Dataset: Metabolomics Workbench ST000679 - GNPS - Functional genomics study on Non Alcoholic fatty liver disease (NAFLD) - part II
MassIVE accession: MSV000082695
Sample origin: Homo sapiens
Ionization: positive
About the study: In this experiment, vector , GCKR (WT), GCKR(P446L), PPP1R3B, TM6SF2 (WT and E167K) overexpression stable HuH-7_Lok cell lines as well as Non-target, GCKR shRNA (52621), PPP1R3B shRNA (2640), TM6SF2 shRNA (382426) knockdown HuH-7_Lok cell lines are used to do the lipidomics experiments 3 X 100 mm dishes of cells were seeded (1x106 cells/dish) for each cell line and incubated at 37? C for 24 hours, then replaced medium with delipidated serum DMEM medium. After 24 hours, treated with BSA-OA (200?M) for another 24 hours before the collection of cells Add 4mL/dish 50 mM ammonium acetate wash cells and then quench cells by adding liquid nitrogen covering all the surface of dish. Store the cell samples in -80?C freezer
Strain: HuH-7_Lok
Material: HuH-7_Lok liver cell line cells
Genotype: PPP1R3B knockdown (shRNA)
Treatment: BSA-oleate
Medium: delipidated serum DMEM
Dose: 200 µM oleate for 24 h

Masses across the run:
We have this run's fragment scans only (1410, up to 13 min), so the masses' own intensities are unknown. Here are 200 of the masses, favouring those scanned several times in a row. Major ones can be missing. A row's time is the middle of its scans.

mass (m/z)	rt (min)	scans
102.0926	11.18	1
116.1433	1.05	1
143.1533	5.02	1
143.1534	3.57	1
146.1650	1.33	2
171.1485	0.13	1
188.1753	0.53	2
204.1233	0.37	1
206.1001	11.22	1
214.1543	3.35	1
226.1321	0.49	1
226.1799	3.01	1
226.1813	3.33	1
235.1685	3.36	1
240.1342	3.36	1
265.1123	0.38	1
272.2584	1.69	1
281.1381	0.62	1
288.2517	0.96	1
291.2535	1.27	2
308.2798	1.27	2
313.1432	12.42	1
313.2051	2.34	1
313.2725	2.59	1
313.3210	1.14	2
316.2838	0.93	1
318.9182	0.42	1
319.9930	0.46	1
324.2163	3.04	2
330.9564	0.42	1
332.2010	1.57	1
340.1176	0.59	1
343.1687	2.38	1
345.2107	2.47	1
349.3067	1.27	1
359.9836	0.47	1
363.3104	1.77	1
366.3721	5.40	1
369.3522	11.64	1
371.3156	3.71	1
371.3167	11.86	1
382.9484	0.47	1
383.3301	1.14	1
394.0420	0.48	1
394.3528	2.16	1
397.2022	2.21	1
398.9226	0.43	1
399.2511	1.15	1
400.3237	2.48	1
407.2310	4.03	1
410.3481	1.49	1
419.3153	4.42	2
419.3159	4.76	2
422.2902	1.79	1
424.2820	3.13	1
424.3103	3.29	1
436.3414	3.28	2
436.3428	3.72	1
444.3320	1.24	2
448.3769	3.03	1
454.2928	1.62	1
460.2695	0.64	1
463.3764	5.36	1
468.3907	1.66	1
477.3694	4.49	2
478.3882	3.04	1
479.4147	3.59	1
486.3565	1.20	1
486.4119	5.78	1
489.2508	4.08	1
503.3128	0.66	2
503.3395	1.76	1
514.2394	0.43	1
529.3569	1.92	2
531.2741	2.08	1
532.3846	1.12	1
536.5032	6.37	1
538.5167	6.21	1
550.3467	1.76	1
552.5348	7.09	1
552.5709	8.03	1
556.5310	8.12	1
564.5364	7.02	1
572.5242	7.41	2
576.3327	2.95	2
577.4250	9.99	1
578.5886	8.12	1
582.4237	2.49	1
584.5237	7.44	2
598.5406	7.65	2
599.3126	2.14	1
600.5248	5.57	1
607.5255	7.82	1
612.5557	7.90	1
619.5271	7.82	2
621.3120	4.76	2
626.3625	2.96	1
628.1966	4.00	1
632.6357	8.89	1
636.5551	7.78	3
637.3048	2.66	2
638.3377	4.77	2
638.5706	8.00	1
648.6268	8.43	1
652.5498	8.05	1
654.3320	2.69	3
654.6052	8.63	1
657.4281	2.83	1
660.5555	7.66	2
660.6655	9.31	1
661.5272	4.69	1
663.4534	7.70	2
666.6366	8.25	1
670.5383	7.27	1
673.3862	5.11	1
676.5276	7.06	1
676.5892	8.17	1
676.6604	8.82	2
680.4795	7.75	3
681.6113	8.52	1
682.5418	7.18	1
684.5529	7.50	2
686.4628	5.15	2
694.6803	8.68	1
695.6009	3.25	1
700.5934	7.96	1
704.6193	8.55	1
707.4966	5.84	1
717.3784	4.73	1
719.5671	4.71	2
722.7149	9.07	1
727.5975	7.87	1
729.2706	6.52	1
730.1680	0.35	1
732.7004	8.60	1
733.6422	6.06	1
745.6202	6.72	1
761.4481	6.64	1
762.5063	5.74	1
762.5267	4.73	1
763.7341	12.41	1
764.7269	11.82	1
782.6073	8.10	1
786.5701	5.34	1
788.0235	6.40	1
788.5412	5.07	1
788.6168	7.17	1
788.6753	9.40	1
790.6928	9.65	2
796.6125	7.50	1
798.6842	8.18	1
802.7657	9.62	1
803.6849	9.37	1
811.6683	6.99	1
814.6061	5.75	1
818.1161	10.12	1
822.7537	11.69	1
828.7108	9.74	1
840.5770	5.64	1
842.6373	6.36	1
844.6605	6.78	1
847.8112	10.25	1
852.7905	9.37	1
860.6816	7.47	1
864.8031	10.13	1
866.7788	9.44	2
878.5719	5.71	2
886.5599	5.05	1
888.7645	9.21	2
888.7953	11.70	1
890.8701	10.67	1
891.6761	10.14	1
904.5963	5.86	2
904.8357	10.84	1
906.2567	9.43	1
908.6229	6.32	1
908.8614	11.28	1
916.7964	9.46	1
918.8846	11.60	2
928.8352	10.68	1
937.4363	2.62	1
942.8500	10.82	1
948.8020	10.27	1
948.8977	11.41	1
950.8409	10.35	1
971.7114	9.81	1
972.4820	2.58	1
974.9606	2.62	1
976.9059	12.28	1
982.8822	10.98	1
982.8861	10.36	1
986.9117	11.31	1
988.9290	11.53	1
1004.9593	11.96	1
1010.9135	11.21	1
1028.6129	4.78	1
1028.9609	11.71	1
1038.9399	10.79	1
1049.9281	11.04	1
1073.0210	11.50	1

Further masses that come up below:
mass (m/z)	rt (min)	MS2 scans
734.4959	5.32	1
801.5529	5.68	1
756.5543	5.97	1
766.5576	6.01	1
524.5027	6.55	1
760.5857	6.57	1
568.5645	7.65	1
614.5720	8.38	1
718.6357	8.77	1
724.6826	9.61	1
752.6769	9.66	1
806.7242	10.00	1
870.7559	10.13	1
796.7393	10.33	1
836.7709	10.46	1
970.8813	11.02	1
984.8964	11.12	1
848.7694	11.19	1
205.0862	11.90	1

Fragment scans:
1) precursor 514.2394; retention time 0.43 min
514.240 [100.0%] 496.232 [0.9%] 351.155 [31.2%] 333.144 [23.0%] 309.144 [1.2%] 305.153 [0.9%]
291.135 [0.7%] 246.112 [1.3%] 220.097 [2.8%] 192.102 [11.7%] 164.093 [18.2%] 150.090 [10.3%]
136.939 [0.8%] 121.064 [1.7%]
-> [M+H]+ of C24H31N7O6, probably N-Acetylpuromycin, COc1ccc(CC(NC(C)=O)C(=O)NC2C(CO)OC(n3cnc4c(N(C)C)ncnc43)C2O)cc1. (p = 0.77).
Candidates for C24H31N7O6 [M+H]+, with the chance of each: N-Acetylpuromycin, COc1ccc(CC(NC(C)=O)C(=O)NC2C(CO)OC(n3cnc4c(N(C)C)ncnc43)C2O)cc1, p=0.77; none of these, p=0.23
Peaks: 514.240 = C24H32N7O6+ precursor; 246.112 = C14H16NO3+; 220.097 = C12H14NO3+ (piece *C(=O)C(Cc1ccc(OC)cc1)NC(C)=O); 192.102 = C11H14NO2+ (piece *C(Cc1ccc(OC)cc1)NC(C)=O); 121.064 = C8H9O+ methoxybenzyl

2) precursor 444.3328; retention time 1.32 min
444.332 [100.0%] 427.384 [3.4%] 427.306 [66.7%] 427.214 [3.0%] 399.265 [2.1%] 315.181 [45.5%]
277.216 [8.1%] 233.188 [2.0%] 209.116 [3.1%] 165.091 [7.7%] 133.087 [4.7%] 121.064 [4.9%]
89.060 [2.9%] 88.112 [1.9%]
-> [M+NH4]+ of C24H42O6, probably CC(C)(C)CC(C)(C)c1ccc(OCCOCCOCCOCCOCCO)cc1. (p = 0.72). Likely class: Benzene and substituted derivatives.
Candidates for C24H42O6 [M+NH4]+, with the chance of each: CC(C)(C)CC(C)(C)c1ccc(OCCOCCOCCOCCOCCO)cc1, p=0.72; CCCCCC(C)(C)c1ccc(OCCOCCOCCOCCOCCO)cc1, p=0.05; none of these, p=0.23
Peaks: 444.332 = C24H46NO6+ precursor; 427.306 = C24H43O6+; 315.181 = C16H27O6+ (piece *c1ccc(OCCOCCOCCOCCOCCO)cc1); 209.116 = C12H17O3+; 165.091 = C10H13O2+; 121.064 = C8H9O+

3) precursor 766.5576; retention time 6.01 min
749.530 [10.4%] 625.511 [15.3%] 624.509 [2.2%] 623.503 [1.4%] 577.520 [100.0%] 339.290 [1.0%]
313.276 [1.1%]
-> PG 34:1, C40H77O10P, [M+NH4]+; phosphatidylglycerol (or its isomer BMP) by its class-specific fragments.
Peaks: 749.530 = C40H78O10P+; 577.520 = C37H69O4+

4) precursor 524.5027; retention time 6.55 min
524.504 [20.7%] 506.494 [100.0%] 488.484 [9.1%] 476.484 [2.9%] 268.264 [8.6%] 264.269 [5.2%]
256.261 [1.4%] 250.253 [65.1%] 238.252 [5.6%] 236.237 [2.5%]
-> Tentatively the lipid Cer 33:1;O2 (C33H65NO3, [M+H]+). (p = 0.52).
Peaks: 524.504 = C33H66NO3+ precursor; 506.494 = C33H64NO2+; 488.484 = C33H62NO+; 268.264 = C17H34NO+; 264.269 = C18H34N+; 250.253 = C17H32N+; 238.252 = C16H32N+

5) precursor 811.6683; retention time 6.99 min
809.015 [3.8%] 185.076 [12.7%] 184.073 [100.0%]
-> Probably SM 42:3;O2, C47H91N2O6P, as [M+H]+. This scan alone may not settle the call. (p = 0.86).
Peaks: 184.073 = C5H15NO4P+

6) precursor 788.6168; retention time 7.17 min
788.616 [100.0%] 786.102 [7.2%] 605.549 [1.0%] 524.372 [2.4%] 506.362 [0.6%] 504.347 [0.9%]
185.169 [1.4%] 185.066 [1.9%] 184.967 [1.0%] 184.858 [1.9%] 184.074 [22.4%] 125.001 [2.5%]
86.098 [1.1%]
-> Lipid: PC 36:1 (C44H86NO8P, [M+H]+).
Peaks: 788.616 = C44H87NO8P+ precursor; 605.549 = C39H73O4+; 524.372 = C26H55NO7P+; 184.074 = C5H15NO4P+; 125.001 = C2H6O4P+

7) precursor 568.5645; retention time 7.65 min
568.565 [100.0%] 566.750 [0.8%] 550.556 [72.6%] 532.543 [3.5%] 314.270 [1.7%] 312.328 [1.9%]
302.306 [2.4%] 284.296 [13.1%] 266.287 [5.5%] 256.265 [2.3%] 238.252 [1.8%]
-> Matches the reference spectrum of Cer 36:0;O2: C36H73NO3, ion [M+H]+.
Peaks: 568.565 = C36H74NO3+ precursor; 550.556 = C36H72NO2+; 532.543 = C36H70NO+; 302.306 = C18H40NO2+; 284.296 = C18H38NO+

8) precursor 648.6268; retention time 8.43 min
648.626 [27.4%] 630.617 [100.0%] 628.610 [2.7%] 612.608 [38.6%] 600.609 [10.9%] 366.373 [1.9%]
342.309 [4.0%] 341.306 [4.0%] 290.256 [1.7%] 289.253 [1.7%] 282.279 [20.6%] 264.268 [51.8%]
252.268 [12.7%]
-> Lipid: Cer 18:1;O2/24:1 (C42H81NO3, [M+H]+).
Peaks: 648.626 = C42H82NO3+ precursor; 630.617 = C42H80NO2+; 612.608 = C42H78NO+; 600.609 = C41H78NO+; 282.279 = C18H36NO+; 264.268 = C18H34N+; 252.268 = C17H34N+

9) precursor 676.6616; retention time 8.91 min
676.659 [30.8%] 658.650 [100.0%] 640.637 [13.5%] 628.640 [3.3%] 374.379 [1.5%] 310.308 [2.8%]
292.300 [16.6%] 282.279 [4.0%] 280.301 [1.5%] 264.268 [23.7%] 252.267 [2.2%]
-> Tentatively the lipid Cer 44:2;O2 (C44H85NO3, [M+H]+). (p = 0.99).
Peaks: 676.659 = C44H86NO3+ precursor; 658.650 = C44H84NO2+; 640.637 = C44H82NO+; 292.300 = C20H38N+; 282.279 = C18H36NO+; 264.268 = C18H34N+

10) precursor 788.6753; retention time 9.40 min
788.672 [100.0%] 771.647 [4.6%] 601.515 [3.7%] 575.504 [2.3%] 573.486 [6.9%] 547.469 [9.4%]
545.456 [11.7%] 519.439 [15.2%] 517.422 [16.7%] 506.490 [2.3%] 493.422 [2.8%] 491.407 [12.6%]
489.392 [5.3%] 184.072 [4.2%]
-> [M+NH4]+ of TG 46:4, C49H86O6 (rule-based lipid annotation).
Peaks: 788.672 = C49H90NO6+ precursor; 771.647 = C49H87O6+; 601.515 = C39H69O4+; 575.504 = C37H67O4+; 573.486 = C37H65O4+; 547.469 = C35H63O4+; 545.456 = C35H61O4+; 519.439 = C33H59O4+; 517.422 = C33H57O4+; 506.490 = C33H64NO2+; 493.422 = C31H57O4+; 491.407 = C31H55O4+; 489.392 = C31H53O4+

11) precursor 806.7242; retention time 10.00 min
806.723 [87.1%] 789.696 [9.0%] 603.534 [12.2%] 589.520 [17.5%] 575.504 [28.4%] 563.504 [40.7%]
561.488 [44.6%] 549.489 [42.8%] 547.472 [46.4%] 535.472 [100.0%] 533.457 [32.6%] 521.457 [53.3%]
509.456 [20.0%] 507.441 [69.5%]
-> triacylglycerol; TG 47:2; C50H92O6; [M+NH4]+.
Peaks: 806.723 = C50H96NO6+ precursor; 789.696 = C50H93O6+; 603.534 = C39H71O4+; 589.520 = C38H69O4+; 575.504 = C37H67O4+; 563.504 = C36H67O4+; 561.488 = C36H65O4+; 549.489 = C35H65O4+; 547.472 = C35H63O4+; 535.472 = C34H63O4+; 533.457 = C34H61O4+; 521.457 = C33H61O4+; 509.456 = C32H61O4+; 507.441 = C32H59O4+

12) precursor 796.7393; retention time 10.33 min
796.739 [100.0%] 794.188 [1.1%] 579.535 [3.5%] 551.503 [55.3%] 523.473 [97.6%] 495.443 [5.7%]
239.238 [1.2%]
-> [M+NH4]+ of TG 46:0, C49H94O6 (rule-based lipid annotation).
Peaks: 796.739 = C49H98NO6+ precursor; 551.503 = C35H67O4+; 523.473 = C33H63O4+; 495.443 = C31H59O4+

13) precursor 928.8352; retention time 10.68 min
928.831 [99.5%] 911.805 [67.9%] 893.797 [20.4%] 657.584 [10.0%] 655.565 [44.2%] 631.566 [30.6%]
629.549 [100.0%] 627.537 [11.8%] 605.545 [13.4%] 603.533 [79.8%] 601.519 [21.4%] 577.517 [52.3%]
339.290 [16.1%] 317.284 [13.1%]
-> [M+NH4]+ of TG 56:4, C59H106O6 (rule-based lipid annotation).
Peaks: 928.831 = C59H110NO6+ precursor; 911.805 = C59H107O6+; 893.797 = C59H105O5+; 657.584 = C43H77O4+; 655.565 = C43H75O4+; 631.566 = C41H75O4+; 629.549 = C41H73O4+; 627.537 = C41H71O4+; 603.533 = C39H71O4+; 601.519 = C39H69O4+; 577.517 = C37H69O4+; 339.290 = C21H39O3+; 317.284 = C22H37O+

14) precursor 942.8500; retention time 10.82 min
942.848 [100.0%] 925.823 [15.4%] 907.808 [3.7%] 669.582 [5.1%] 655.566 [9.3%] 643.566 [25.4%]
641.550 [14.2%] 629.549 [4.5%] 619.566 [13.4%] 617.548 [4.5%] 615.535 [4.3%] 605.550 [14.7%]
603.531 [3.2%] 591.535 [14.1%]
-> [M+NH4]+ of TG 57:4, C60H108O6 (rule-based lipid annotation).
Peaks: 942.848 = C60H112NO6+ precursor; 925.823 = C60H109O6+; 907.808 = C60H107O5+; 669.582 = C44H77O4+; 655.566 = C43H75O4+; 643.566 = C42H75O4+; 641.550 = C42H73O4+; 629.549 = C41H73O4+; 619.566 = C40H75O4+; 617.548 = C40H73O4+; 615.535 = C40H71O4+; 605.550 = C39H73O4+; 603.531 = C39H71O4+; 591.535 = C38H71O4+

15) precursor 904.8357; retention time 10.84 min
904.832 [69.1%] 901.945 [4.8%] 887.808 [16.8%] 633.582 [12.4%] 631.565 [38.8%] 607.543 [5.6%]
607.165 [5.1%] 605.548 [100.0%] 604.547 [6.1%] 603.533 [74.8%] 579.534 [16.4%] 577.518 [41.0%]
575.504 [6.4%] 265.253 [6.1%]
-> [M+NH4]+ of TG 54:2, C57H106O6 (rule-based lipid annotation).
Peaks: 904.832 = C57H110NO6+ precursor; 887.808 = C57H107O6+; 633.582 = C41H77O4+; 631.565 = C41H75O4+; 605.548 = C39H73O4+; 604.547 = C35H74NO6+; 603.533 = C39H71O4+; 579.534 = C37H71O4+; 577.518 = C37H69O4+; 575.504 = C37H67O4+; 265.253 = C18H33O+

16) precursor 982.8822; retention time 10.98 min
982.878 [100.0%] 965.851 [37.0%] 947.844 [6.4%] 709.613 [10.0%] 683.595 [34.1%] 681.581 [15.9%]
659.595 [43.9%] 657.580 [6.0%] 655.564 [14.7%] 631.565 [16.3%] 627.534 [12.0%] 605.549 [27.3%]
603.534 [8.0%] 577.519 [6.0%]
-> triacylglycerol; TG 60:5; C63H112O6; [M+NH4]+.
Peaks: 982.878 = C63H116NO6+ precursor; 965.851 = C63H113O6+; 947.844 = C63H111O5+; 709.613 = C47H81O4+; 683.595 = C45H79O4+; 681.581 = C45H77O4+; 659.595 = C43H79O4+; 657.580 = C43H77O4+; 655.564 = C43H75O4+; 631.565 = C41H75O4+; 627.534 = C41H71O4+; 605.549 = C39H73O4+; 603.534 = C39H71O4+; 577.519 = C37H69O4+

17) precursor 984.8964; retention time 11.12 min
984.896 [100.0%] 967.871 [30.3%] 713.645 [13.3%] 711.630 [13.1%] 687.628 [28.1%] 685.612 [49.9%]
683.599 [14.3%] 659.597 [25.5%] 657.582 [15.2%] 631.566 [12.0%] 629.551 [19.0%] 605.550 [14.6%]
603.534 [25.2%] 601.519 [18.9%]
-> [M+NH4]+ of TG 60:4, C63H114O6 (rule-based lipid annotation).
Peaks: 984.896 = C63H118NO6+ precursor; 967.871 = C63H115O6+; 713.645 = C47H85O4+; 711.630 = C47H83O4+; 687.628 = C45H83O4+; 685.612 = C45H81O4+; 683.599 = C45H79O4+; 659.597 = C43H79O4+; 657.582 = C43H77O4+; 631.566 = C41H75O4+; 629.551 = C41H73O4+; 605.550 = C39H73O4+; 603.534 = C39H71O4+; 601.519 = C39H69O4+

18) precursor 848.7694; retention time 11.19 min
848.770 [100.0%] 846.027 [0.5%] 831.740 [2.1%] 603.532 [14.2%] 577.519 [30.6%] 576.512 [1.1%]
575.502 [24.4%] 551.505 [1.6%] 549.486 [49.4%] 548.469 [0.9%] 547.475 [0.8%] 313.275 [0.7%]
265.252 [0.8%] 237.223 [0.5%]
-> triacylglycerol; TG 50:2; C53H98O6; [M+NH4]+.
Peaks: 848.770 = C53H102NO6+ precursor; 831.740 = C53H99O6+; 603.532 = C39H71O4+; 577.519 = C37H69O4+; 575.502 = C37H67O4+; 549.486 = C35H65O4+

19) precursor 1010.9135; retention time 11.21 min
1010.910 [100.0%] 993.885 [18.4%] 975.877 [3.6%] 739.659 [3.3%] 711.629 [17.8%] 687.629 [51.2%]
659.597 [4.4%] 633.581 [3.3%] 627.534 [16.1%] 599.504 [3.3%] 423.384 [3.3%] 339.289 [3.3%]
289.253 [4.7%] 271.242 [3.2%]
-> triacylglycerol; TG 62:5; C65H116O6; [M+NH4]+.
Peaks: 1010.910 = C65H120NO6+ precursor; 993.885 = C65H117O6+; 975.877 = C65H115O5+; 739.659 = C49H87O4+; 711.629 = C47H83O4+; 687.629 = C45H83O4+; 659.597 = C43H79O4+; 633.581 = C41H77O4+; 627.534 = C41H71O4+; 599.504 = C39H67O4+; 423.384 = C27H51O3+; 339.289 = C21H39O3+; 289.253 = C20H33O+; 271.242 = C20H31+

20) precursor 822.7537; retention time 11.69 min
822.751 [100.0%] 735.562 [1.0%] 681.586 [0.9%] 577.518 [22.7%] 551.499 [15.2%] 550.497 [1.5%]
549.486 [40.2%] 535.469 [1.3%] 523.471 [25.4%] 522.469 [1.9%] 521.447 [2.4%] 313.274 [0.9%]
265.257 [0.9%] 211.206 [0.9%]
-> [M+NH4]+ of TG 48:1, C51H96O6 (rule-based lipid annotation).
Peaks: 822.751 = C51H100NO6+ precursor; 577.518 = C37H69O4+; 551.499 = C35H67O4+; 549.486 = C35H65O4+; 523.471 = C33H63O4+

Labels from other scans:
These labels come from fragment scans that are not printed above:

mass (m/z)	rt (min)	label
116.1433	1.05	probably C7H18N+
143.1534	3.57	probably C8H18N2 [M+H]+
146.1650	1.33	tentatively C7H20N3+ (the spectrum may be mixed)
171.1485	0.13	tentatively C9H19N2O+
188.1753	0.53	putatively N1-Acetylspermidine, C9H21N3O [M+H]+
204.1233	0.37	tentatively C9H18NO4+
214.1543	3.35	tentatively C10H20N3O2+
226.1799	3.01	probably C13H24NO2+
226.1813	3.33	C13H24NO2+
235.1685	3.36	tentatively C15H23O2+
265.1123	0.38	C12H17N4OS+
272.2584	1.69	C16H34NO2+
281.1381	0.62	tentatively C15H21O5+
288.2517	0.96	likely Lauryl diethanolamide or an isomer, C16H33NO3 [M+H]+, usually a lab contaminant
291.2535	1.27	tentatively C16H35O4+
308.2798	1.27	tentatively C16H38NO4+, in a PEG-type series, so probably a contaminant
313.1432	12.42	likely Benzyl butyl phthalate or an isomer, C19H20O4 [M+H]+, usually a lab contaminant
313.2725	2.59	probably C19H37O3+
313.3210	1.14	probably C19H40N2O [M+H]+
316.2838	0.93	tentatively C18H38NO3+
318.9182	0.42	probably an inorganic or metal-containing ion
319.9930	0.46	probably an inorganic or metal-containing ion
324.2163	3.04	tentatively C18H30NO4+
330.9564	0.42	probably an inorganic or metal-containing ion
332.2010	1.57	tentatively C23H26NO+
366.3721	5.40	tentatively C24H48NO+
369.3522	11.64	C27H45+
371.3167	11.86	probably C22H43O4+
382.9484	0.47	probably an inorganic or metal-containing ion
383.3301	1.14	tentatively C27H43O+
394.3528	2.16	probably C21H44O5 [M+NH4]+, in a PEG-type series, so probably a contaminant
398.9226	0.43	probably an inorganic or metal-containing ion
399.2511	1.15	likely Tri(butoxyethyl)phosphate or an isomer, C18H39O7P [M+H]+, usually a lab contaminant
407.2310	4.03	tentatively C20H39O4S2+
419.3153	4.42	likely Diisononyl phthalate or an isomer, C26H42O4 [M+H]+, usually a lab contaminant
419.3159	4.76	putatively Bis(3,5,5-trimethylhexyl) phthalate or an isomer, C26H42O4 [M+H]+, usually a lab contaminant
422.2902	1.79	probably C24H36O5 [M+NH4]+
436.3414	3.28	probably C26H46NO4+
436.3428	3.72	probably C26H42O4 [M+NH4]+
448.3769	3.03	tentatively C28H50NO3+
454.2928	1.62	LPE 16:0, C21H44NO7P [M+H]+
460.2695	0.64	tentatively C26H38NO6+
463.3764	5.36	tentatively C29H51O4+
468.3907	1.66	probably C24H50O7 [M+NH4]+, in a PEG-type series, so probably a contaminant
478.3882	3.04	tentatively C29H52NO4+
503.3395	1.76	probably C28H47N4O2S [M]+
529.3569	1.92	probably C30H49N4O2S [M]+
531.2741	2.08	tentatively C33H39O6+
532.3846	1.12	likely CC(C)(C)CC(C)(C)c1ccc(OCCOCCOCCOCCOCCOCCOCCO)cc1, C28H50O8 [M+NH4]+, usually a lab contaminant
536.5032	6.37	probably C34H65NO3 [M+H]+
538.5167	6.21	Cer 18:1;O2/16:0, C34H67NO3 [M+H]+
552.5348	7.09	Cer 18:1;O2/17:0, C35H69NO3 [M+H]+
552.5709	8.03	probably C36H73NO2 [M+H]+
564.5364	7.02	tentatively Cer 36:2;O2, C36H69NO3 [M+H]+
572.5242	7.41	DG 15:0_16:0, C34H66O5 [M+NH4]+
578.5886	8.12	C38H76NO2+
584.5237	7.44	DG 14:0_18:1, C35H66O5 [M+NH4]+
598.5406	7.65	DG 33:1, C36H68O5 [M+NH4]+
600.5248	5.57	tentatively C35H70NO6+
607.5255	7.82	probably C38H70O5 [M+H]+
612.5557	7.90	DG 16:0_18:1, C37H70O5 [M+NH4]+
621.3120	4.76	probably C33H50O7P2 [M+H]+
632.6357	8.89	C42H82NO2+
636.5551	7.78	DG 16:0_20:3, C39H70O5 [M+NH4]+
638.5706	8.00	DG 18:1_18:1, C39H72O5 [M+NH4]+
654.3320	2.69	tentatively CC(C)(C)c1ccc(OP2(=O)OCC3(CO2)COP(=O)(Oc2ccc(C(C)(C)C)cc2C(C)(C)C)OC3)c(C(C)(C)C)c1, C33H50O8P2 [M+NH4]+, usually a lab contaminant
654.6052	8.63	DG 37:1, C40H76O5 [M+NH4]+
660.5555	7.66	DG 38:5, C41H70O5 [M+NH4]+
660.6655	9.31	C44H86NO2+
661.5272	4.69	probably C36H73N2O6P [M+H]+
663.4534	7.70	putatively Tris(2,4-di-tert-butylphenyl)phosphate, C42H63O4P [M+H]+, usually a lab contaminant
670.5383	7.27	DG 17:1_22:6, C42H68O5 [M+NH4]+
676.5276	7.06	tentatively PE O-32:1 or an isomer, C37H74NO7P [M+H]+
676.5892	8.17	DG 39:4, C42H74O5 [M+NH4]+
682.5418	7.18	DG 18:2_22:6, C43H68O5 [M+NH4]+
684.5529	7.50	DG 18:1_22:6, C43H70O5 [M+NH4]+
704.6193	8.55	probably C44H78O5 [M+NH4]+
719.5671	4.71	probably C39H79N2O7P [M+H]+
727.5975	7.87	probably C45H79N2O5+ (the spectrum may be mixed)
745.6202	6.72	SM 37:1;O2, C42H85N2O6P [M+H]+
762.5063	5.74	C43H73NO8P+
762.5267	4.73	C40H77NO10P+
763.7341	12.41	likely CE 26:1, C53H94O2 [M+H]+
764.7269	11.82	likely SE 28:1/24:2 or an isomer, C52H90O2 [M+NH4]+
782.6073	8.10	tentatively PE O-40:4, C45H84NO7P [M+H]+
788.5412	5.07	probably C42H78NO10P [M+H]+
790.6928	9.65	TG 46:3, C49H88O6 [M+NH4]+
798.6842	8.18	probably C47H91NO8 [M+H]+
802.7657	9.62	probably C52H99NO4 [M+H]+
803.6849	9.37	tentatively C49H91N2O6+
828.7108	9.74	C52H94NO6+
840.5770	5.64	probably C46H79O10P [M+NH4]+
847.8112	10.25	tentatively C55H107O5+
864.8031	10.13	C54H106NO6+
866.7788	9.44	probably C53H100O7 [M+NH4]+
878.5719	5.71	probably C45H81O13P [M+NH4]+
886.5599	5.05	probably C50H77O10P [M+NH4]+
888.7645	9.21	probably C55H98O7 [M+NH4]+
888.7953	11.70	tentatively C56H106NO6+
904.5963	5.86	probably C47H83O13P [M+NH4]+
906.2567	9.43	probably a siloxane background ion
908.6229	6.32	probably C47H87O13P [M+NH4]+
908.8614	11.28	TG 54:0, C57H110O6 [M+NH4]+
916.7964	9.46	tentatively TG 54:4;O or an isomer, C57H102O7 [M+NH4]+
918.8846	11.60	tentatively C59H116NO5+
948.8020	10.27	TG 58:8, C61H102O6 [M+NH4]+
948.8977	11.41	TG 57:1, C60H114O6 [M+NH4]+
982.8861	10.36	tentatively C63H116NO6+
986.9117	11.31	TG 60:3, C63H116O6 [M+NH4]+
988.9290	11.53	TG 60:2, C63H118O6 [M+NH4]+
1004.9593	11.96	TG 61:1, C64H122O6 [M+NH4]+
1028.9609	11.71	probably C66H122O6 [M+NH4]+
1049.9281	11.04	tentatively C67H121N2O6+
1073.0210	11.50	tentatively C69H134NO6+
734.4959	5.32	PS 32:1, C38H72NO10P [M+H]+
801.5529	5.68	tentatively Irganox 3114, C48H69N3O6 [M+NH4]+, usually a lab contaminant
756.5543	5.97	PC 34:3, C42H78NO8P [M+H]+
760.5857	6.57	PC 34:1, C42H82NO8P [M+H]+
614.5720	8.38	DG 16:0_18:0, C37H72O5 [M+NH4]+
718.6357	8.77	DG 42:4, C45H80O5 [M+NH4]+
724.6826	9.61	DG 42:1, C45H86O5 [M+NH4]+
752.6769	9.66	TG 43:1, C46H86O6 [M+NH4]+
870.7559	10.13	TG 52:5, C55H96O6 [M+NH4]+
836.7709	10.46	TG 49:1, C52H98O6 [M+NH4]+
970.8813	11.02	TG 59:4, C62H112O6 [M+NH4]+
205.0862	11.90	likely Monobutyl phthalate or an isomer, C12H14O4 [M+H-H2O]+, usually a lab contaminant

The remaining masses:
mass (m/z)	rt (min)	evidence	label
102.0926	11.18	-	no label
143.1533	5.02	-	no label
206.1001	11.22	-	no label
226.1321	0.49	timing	probably [M+K]+ of the molecule that gives 188.1753 (putatively N1-Acetylspermidine)
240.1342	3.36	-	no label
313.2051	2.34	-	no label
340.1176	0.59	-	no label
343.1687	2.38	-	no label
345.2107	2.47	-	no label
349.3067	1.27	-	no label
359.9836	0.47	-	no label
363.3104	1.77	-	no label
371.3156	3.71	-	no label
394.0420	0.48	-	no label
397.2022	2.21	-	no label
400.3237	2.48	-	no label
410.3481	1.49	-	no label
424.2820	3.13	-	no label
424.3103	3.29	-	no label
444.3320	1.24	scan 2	likely CC(C)(C)CC(C)(C)c1ccc(OCCOCCOCCOCCOCCO)cc1, C24H42O6 [M+NH4]+, usually a lab contaminant
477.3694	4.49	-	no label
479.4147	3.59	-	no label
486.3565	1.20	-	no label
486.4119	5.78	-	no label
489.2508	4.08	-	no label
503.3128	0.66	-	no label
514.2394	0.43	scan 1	likely N-Acetylpuromycin, C24H31N7O6 [M+H]+
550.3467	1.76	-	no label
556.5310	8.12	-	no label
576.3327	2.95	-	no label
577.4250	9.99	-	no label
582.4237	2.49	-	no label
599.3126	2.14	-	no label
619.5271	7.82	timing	probably [M+H]+ of the molecule that gives 636.5551 (DG 16:0_20:3)
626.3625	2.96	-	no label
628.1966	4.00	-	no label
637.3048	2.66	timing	probably [M+H]+ of the molecule that gives 654.3320 (C33H50O8P2), usually a lab contaminant
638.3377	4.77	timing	probably [M+NH4]+ of the molecule that gives 621.3120 (C33H50O7P2)
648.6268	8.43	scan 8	Cer 18:1;O2/24:1, C42H81NO3 [M+H]+
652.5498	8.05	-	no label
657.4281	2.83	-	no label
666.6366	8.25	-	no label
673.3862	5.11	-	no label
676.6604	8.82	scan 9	tentatively Cer 44:2;O2, C44H85NO3 [M+H]+
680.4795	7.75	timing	probably [M+NH4]+ of the molecule that gives 663.4534 (putatively Tris(2,4-di-tert-butylphenyl)phosphate), usually a lab contaminant
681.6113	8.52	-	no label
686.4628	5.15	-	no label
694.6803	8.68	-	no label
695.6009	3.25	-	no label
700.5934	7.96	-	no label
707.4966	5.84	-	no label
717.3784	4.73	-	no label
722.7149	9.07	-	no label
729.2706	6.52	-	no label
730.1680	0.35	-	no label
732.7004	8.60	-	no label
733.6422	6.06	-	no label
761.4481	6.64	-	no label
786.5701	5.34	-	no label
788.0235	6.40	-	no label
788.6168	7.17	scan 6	PC 36:1, C44H86NO8P [M+H]+
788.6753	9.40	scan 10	TG 46:4, C49H86O6 [M+NH4]+
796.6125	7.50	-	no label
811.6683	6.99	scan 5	likely SM 42:3;O2, C47H91N2O6P [M+H]+
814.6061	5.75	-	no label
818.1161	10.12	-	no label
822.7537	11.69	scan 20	TG 48:1, C51H96O6 [M+NH4]+
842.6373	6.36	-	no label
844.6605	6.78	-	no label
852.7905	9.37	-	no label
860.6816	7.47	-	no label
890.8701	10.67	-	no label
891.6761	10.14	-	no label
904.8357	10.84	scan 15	TG 54:2, C57H106O6 [M+NH4]+
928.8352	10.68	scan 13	TG 56:4, C59H106O6 [M+NH4]+
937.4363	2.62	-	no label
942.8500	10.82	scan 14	TG 57:4, C60H108O6 [M+NH4]+
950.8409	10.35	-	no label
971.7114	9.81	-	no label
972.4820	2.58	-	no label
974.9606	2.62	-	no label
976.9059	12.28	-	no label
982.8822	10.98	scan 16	TG 60:5, C63H112O6 [M+NH4]+
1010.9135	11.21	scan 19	TG 62:5, C65H116O6 [M+NH4]+
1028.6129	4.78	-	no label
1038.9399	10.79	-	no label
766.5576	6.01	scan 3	PG 34:1 or its isomer BMP, C40H77O10P [M+NH4]+
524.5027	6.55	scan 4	tentatively Cer 33:1;O2, C33H65NO3 [M+H]+
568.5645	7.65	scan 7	putatively Cer 36:0;O2, C36H73NO3 [M+H]+
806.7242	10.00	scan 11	TG 47:2, C50H92O6 [M+NH4]+
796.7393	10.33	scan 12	TG 46:0, C49H94O6 [M+NH4]+
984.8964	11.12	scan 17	TG 60:4, C63H114O6 [M+NH4]+
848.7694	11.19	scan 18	TG 50:2, C53H98O6 [M+NH4]+

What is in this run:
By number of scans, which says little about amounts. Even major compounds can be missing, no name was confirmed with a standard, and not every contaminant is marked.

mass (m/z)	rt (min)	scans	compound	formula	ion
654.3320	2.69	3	tentatively CC(C)(C)c1ccc(OP2(=O)OCC3(CO2)COP(=O)(Oc2ccc(C(C)(C)C)cc2C(C)(C)C)OC3)c(C(C)(C)C)c1, usually a lab contaminant	C33H50O8P2	[M+NH4]+
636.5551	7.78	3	DG 16:0_20:3	C39H70O5	[M+NH4]+
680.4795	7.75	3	putatively Tris(2,4-di-tert-butylphenyl)phosphate, usually a lab contaminant	C42H63O4P	probably [M+NH4]+
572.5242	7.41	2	DG 15:0_16:0	C34H66O5	[M+NH4]+
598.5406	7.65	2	DG 33:1	C36H68O5	[M+NH4]+
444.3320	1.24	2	likely CC(C)(C)CC(C)(C)c1ccc(OCCOCCOCCOCCOCCO)cc1, usually a lab contaminant	C24H42O6	[M+NH4]+
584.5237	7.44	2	DG 14:0_18:1	C35H66O5	[M+NH4]+
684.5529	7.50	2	DG 18:1_22:6	C43H70O5	[M+NH4]+
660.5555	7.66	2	DG 38:5	C41H70O5	[M+NH4]+
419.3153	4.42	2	likely Diisononyl phthalate or an isomer, usually a lab contaminant	C26H42O4	[M+H]+
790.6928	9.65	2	TG 46:3	C49H88O6	[M+NH4]+
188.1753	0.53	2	putatively N1-Acetylspermidine	C9H21N3O	[M+H]+
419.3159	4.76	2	putatively Bis(3,5,5-trimethylhexyl) phthalate or an isomer, usually a lab contaminant	C26H42O4	[M+H]+
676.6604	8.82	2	tentatively Cer 44:2;O2	C44H85NO3	[M+H]+
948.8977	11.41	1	TG 57:1	C60H114O6	[M+NH4]+
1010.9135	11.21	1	TG 62:5	C65H116O6	[M+NH4]+
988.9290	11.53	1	TG 60:2	C63H118O6	[M+NH4]+
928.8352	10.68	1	TG 56:4	C59H106O6	[M+NH4]+
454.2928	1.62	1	LPE 16:0	C21H44NO7P	[M+H]+
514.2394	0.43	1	likely N-Acetylpuromycin	C24H31N7O6	[M+H]+
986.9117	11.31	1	TG 60:3	C63H116O6	[M+NH4]+
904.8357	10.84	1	TG 54:2	C57H106O6	[M+NH4]+
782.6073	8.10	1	tentatively PE O-40:4	C45H84NO7P	[M+H]+
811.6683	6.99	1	likely SM 42:3;O2	C47H91N2O6P	[M+H]+
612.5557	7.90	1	DG 16:0_18:1	C37H70O5	[M+NH4]+
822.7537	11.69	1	TG 48:1	C51H96O6	[M+NH4]+
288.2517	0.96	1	likely Lauryl diethanolamide or an isomer, usually a lab contaminant	C16H33NO3	[M+H]+
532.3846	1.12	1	likely CC(C)(C)CC(C)(C)c1ccc(OCCOCCOCCOCCOCCOCCOCCO)cc1, usually a lab contaminant	C28H50O8	[M+NH4]+
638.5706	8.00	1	DG 18:1_18:1	C39H72O5	[M+NH4]+
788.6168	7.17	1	PC 36:1	C44H86NO8P	[M+H]+
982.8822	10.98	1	TG 60:5	C63H112O6	[M+NH4]+
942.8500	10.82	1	TG 57:4	C60H108O6	[M+NH4]+
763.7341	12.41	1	likely CE 26:1	C53H94O2	[M+H]+
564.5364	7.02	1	tentatively Cer 36:2;O2	C36H69NO3	[M+H]+
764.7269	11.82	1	likely SE 28:1/24:2 or an isomer	C52H90O2	[M+NH4]+
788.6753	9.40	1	TG 46:4	C49H86O6	[M+NH4]+
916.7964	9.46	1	tentatively TG 54:4;O or an isomer	C57H102O7	[M+NH4]+
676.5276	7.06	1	tentatively PE O-32:1 or an isomer	C37H74NO7P	[M+H]+
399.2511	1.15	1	likely Tri(butoxyethyl)phosphate or an isomer, usually a lab contaminant	C18H39O7P	[M+H]+
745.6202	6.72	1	SM 37:1;O2	C42H85N2O6P	[M+H]+
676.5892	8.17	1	DG 39:4	C42H74O5	[M+NH4]+
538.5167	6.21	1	Cer 18:1;O2/16:0	C34H67NO3	[M+H]+
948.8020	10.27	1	TG 58:8	C61H102O6	[M+NH4]+
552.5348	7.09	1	Cer 18:1;O2/17:0	C35H69NO3	[M+H]+
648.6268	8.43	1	Cer 18:1;O2/24:1	C42H81NO3	[M+H]+
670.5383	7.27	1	DG 17:1_22:6	C42H68O5	[M+NH4]+
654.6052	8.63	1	DG 37:1	C40H76O5	[M+NH4]+
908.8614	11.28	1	TG 54:0	C57H110O6	[M+NH4]+
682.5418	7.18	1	DG 18:2_22:6	C43H68O5	[M+NH4]+
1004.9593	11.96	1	TG 61:1	C64H122O6	[M+NH4]+
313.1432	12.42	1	likely Benzyl butyl phthalate or an isomer, usually a lab contaminant	C19H20O4	[M+H]+
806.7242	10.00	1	TG 47:2	C50H92O6	[M+NH4]+
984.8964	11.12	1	TG 60:4	C63H114O6	[M+NH4]+
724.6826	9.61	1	DG 42:1	C45H86O5	[M+NH4]+
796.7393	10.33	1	TG 46:0	C49H94O6	[M+NH4]+
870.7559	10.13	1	TG 52:5	C55H96O6	[M+NH4]+
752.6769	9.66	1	TG 43:1	C46H86O6	[M+NH4]+
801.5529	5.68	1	tentatively Irganox 3114, usually a lab contaminant	C48H69N3O6	[M+NH4]+
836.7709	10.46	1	TG 49:1	C52H98O6	[M+NH4]+
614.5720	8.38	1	DG 16:0_18:0	C37H72O5	[M+NH4]+
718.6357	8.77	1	DG 42:4	C45H80O5	[M+NH4]+
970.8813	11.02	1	TG 59:4	C62H112O6	[M+NH4]+
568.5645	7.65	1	putatively Cer 36:0;O2	C36H73NO3	[M+H]+
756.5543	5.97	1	PC 34:3	C42H78NO8P	[M+H]+
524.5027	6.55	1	tentatively Cer 33:1;O2	C33H65NO3	[M+H]+
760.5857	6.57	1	PC 34:1	C42H82NO8P	[M+H]+
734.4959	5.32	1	PS 32:1	C38H72NO10P	[M+H]+
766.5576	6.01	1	PG 34:1 or its isomer BMP	C40H77O10P	[M+NH4]+
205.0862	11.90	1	likely Monobutyl phthalate or an isomer, usually a lab contaminant	C12H14O4	[M+H-H2O]+
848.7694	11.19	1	TG 50:2	C53H98O6	[M+NH4]+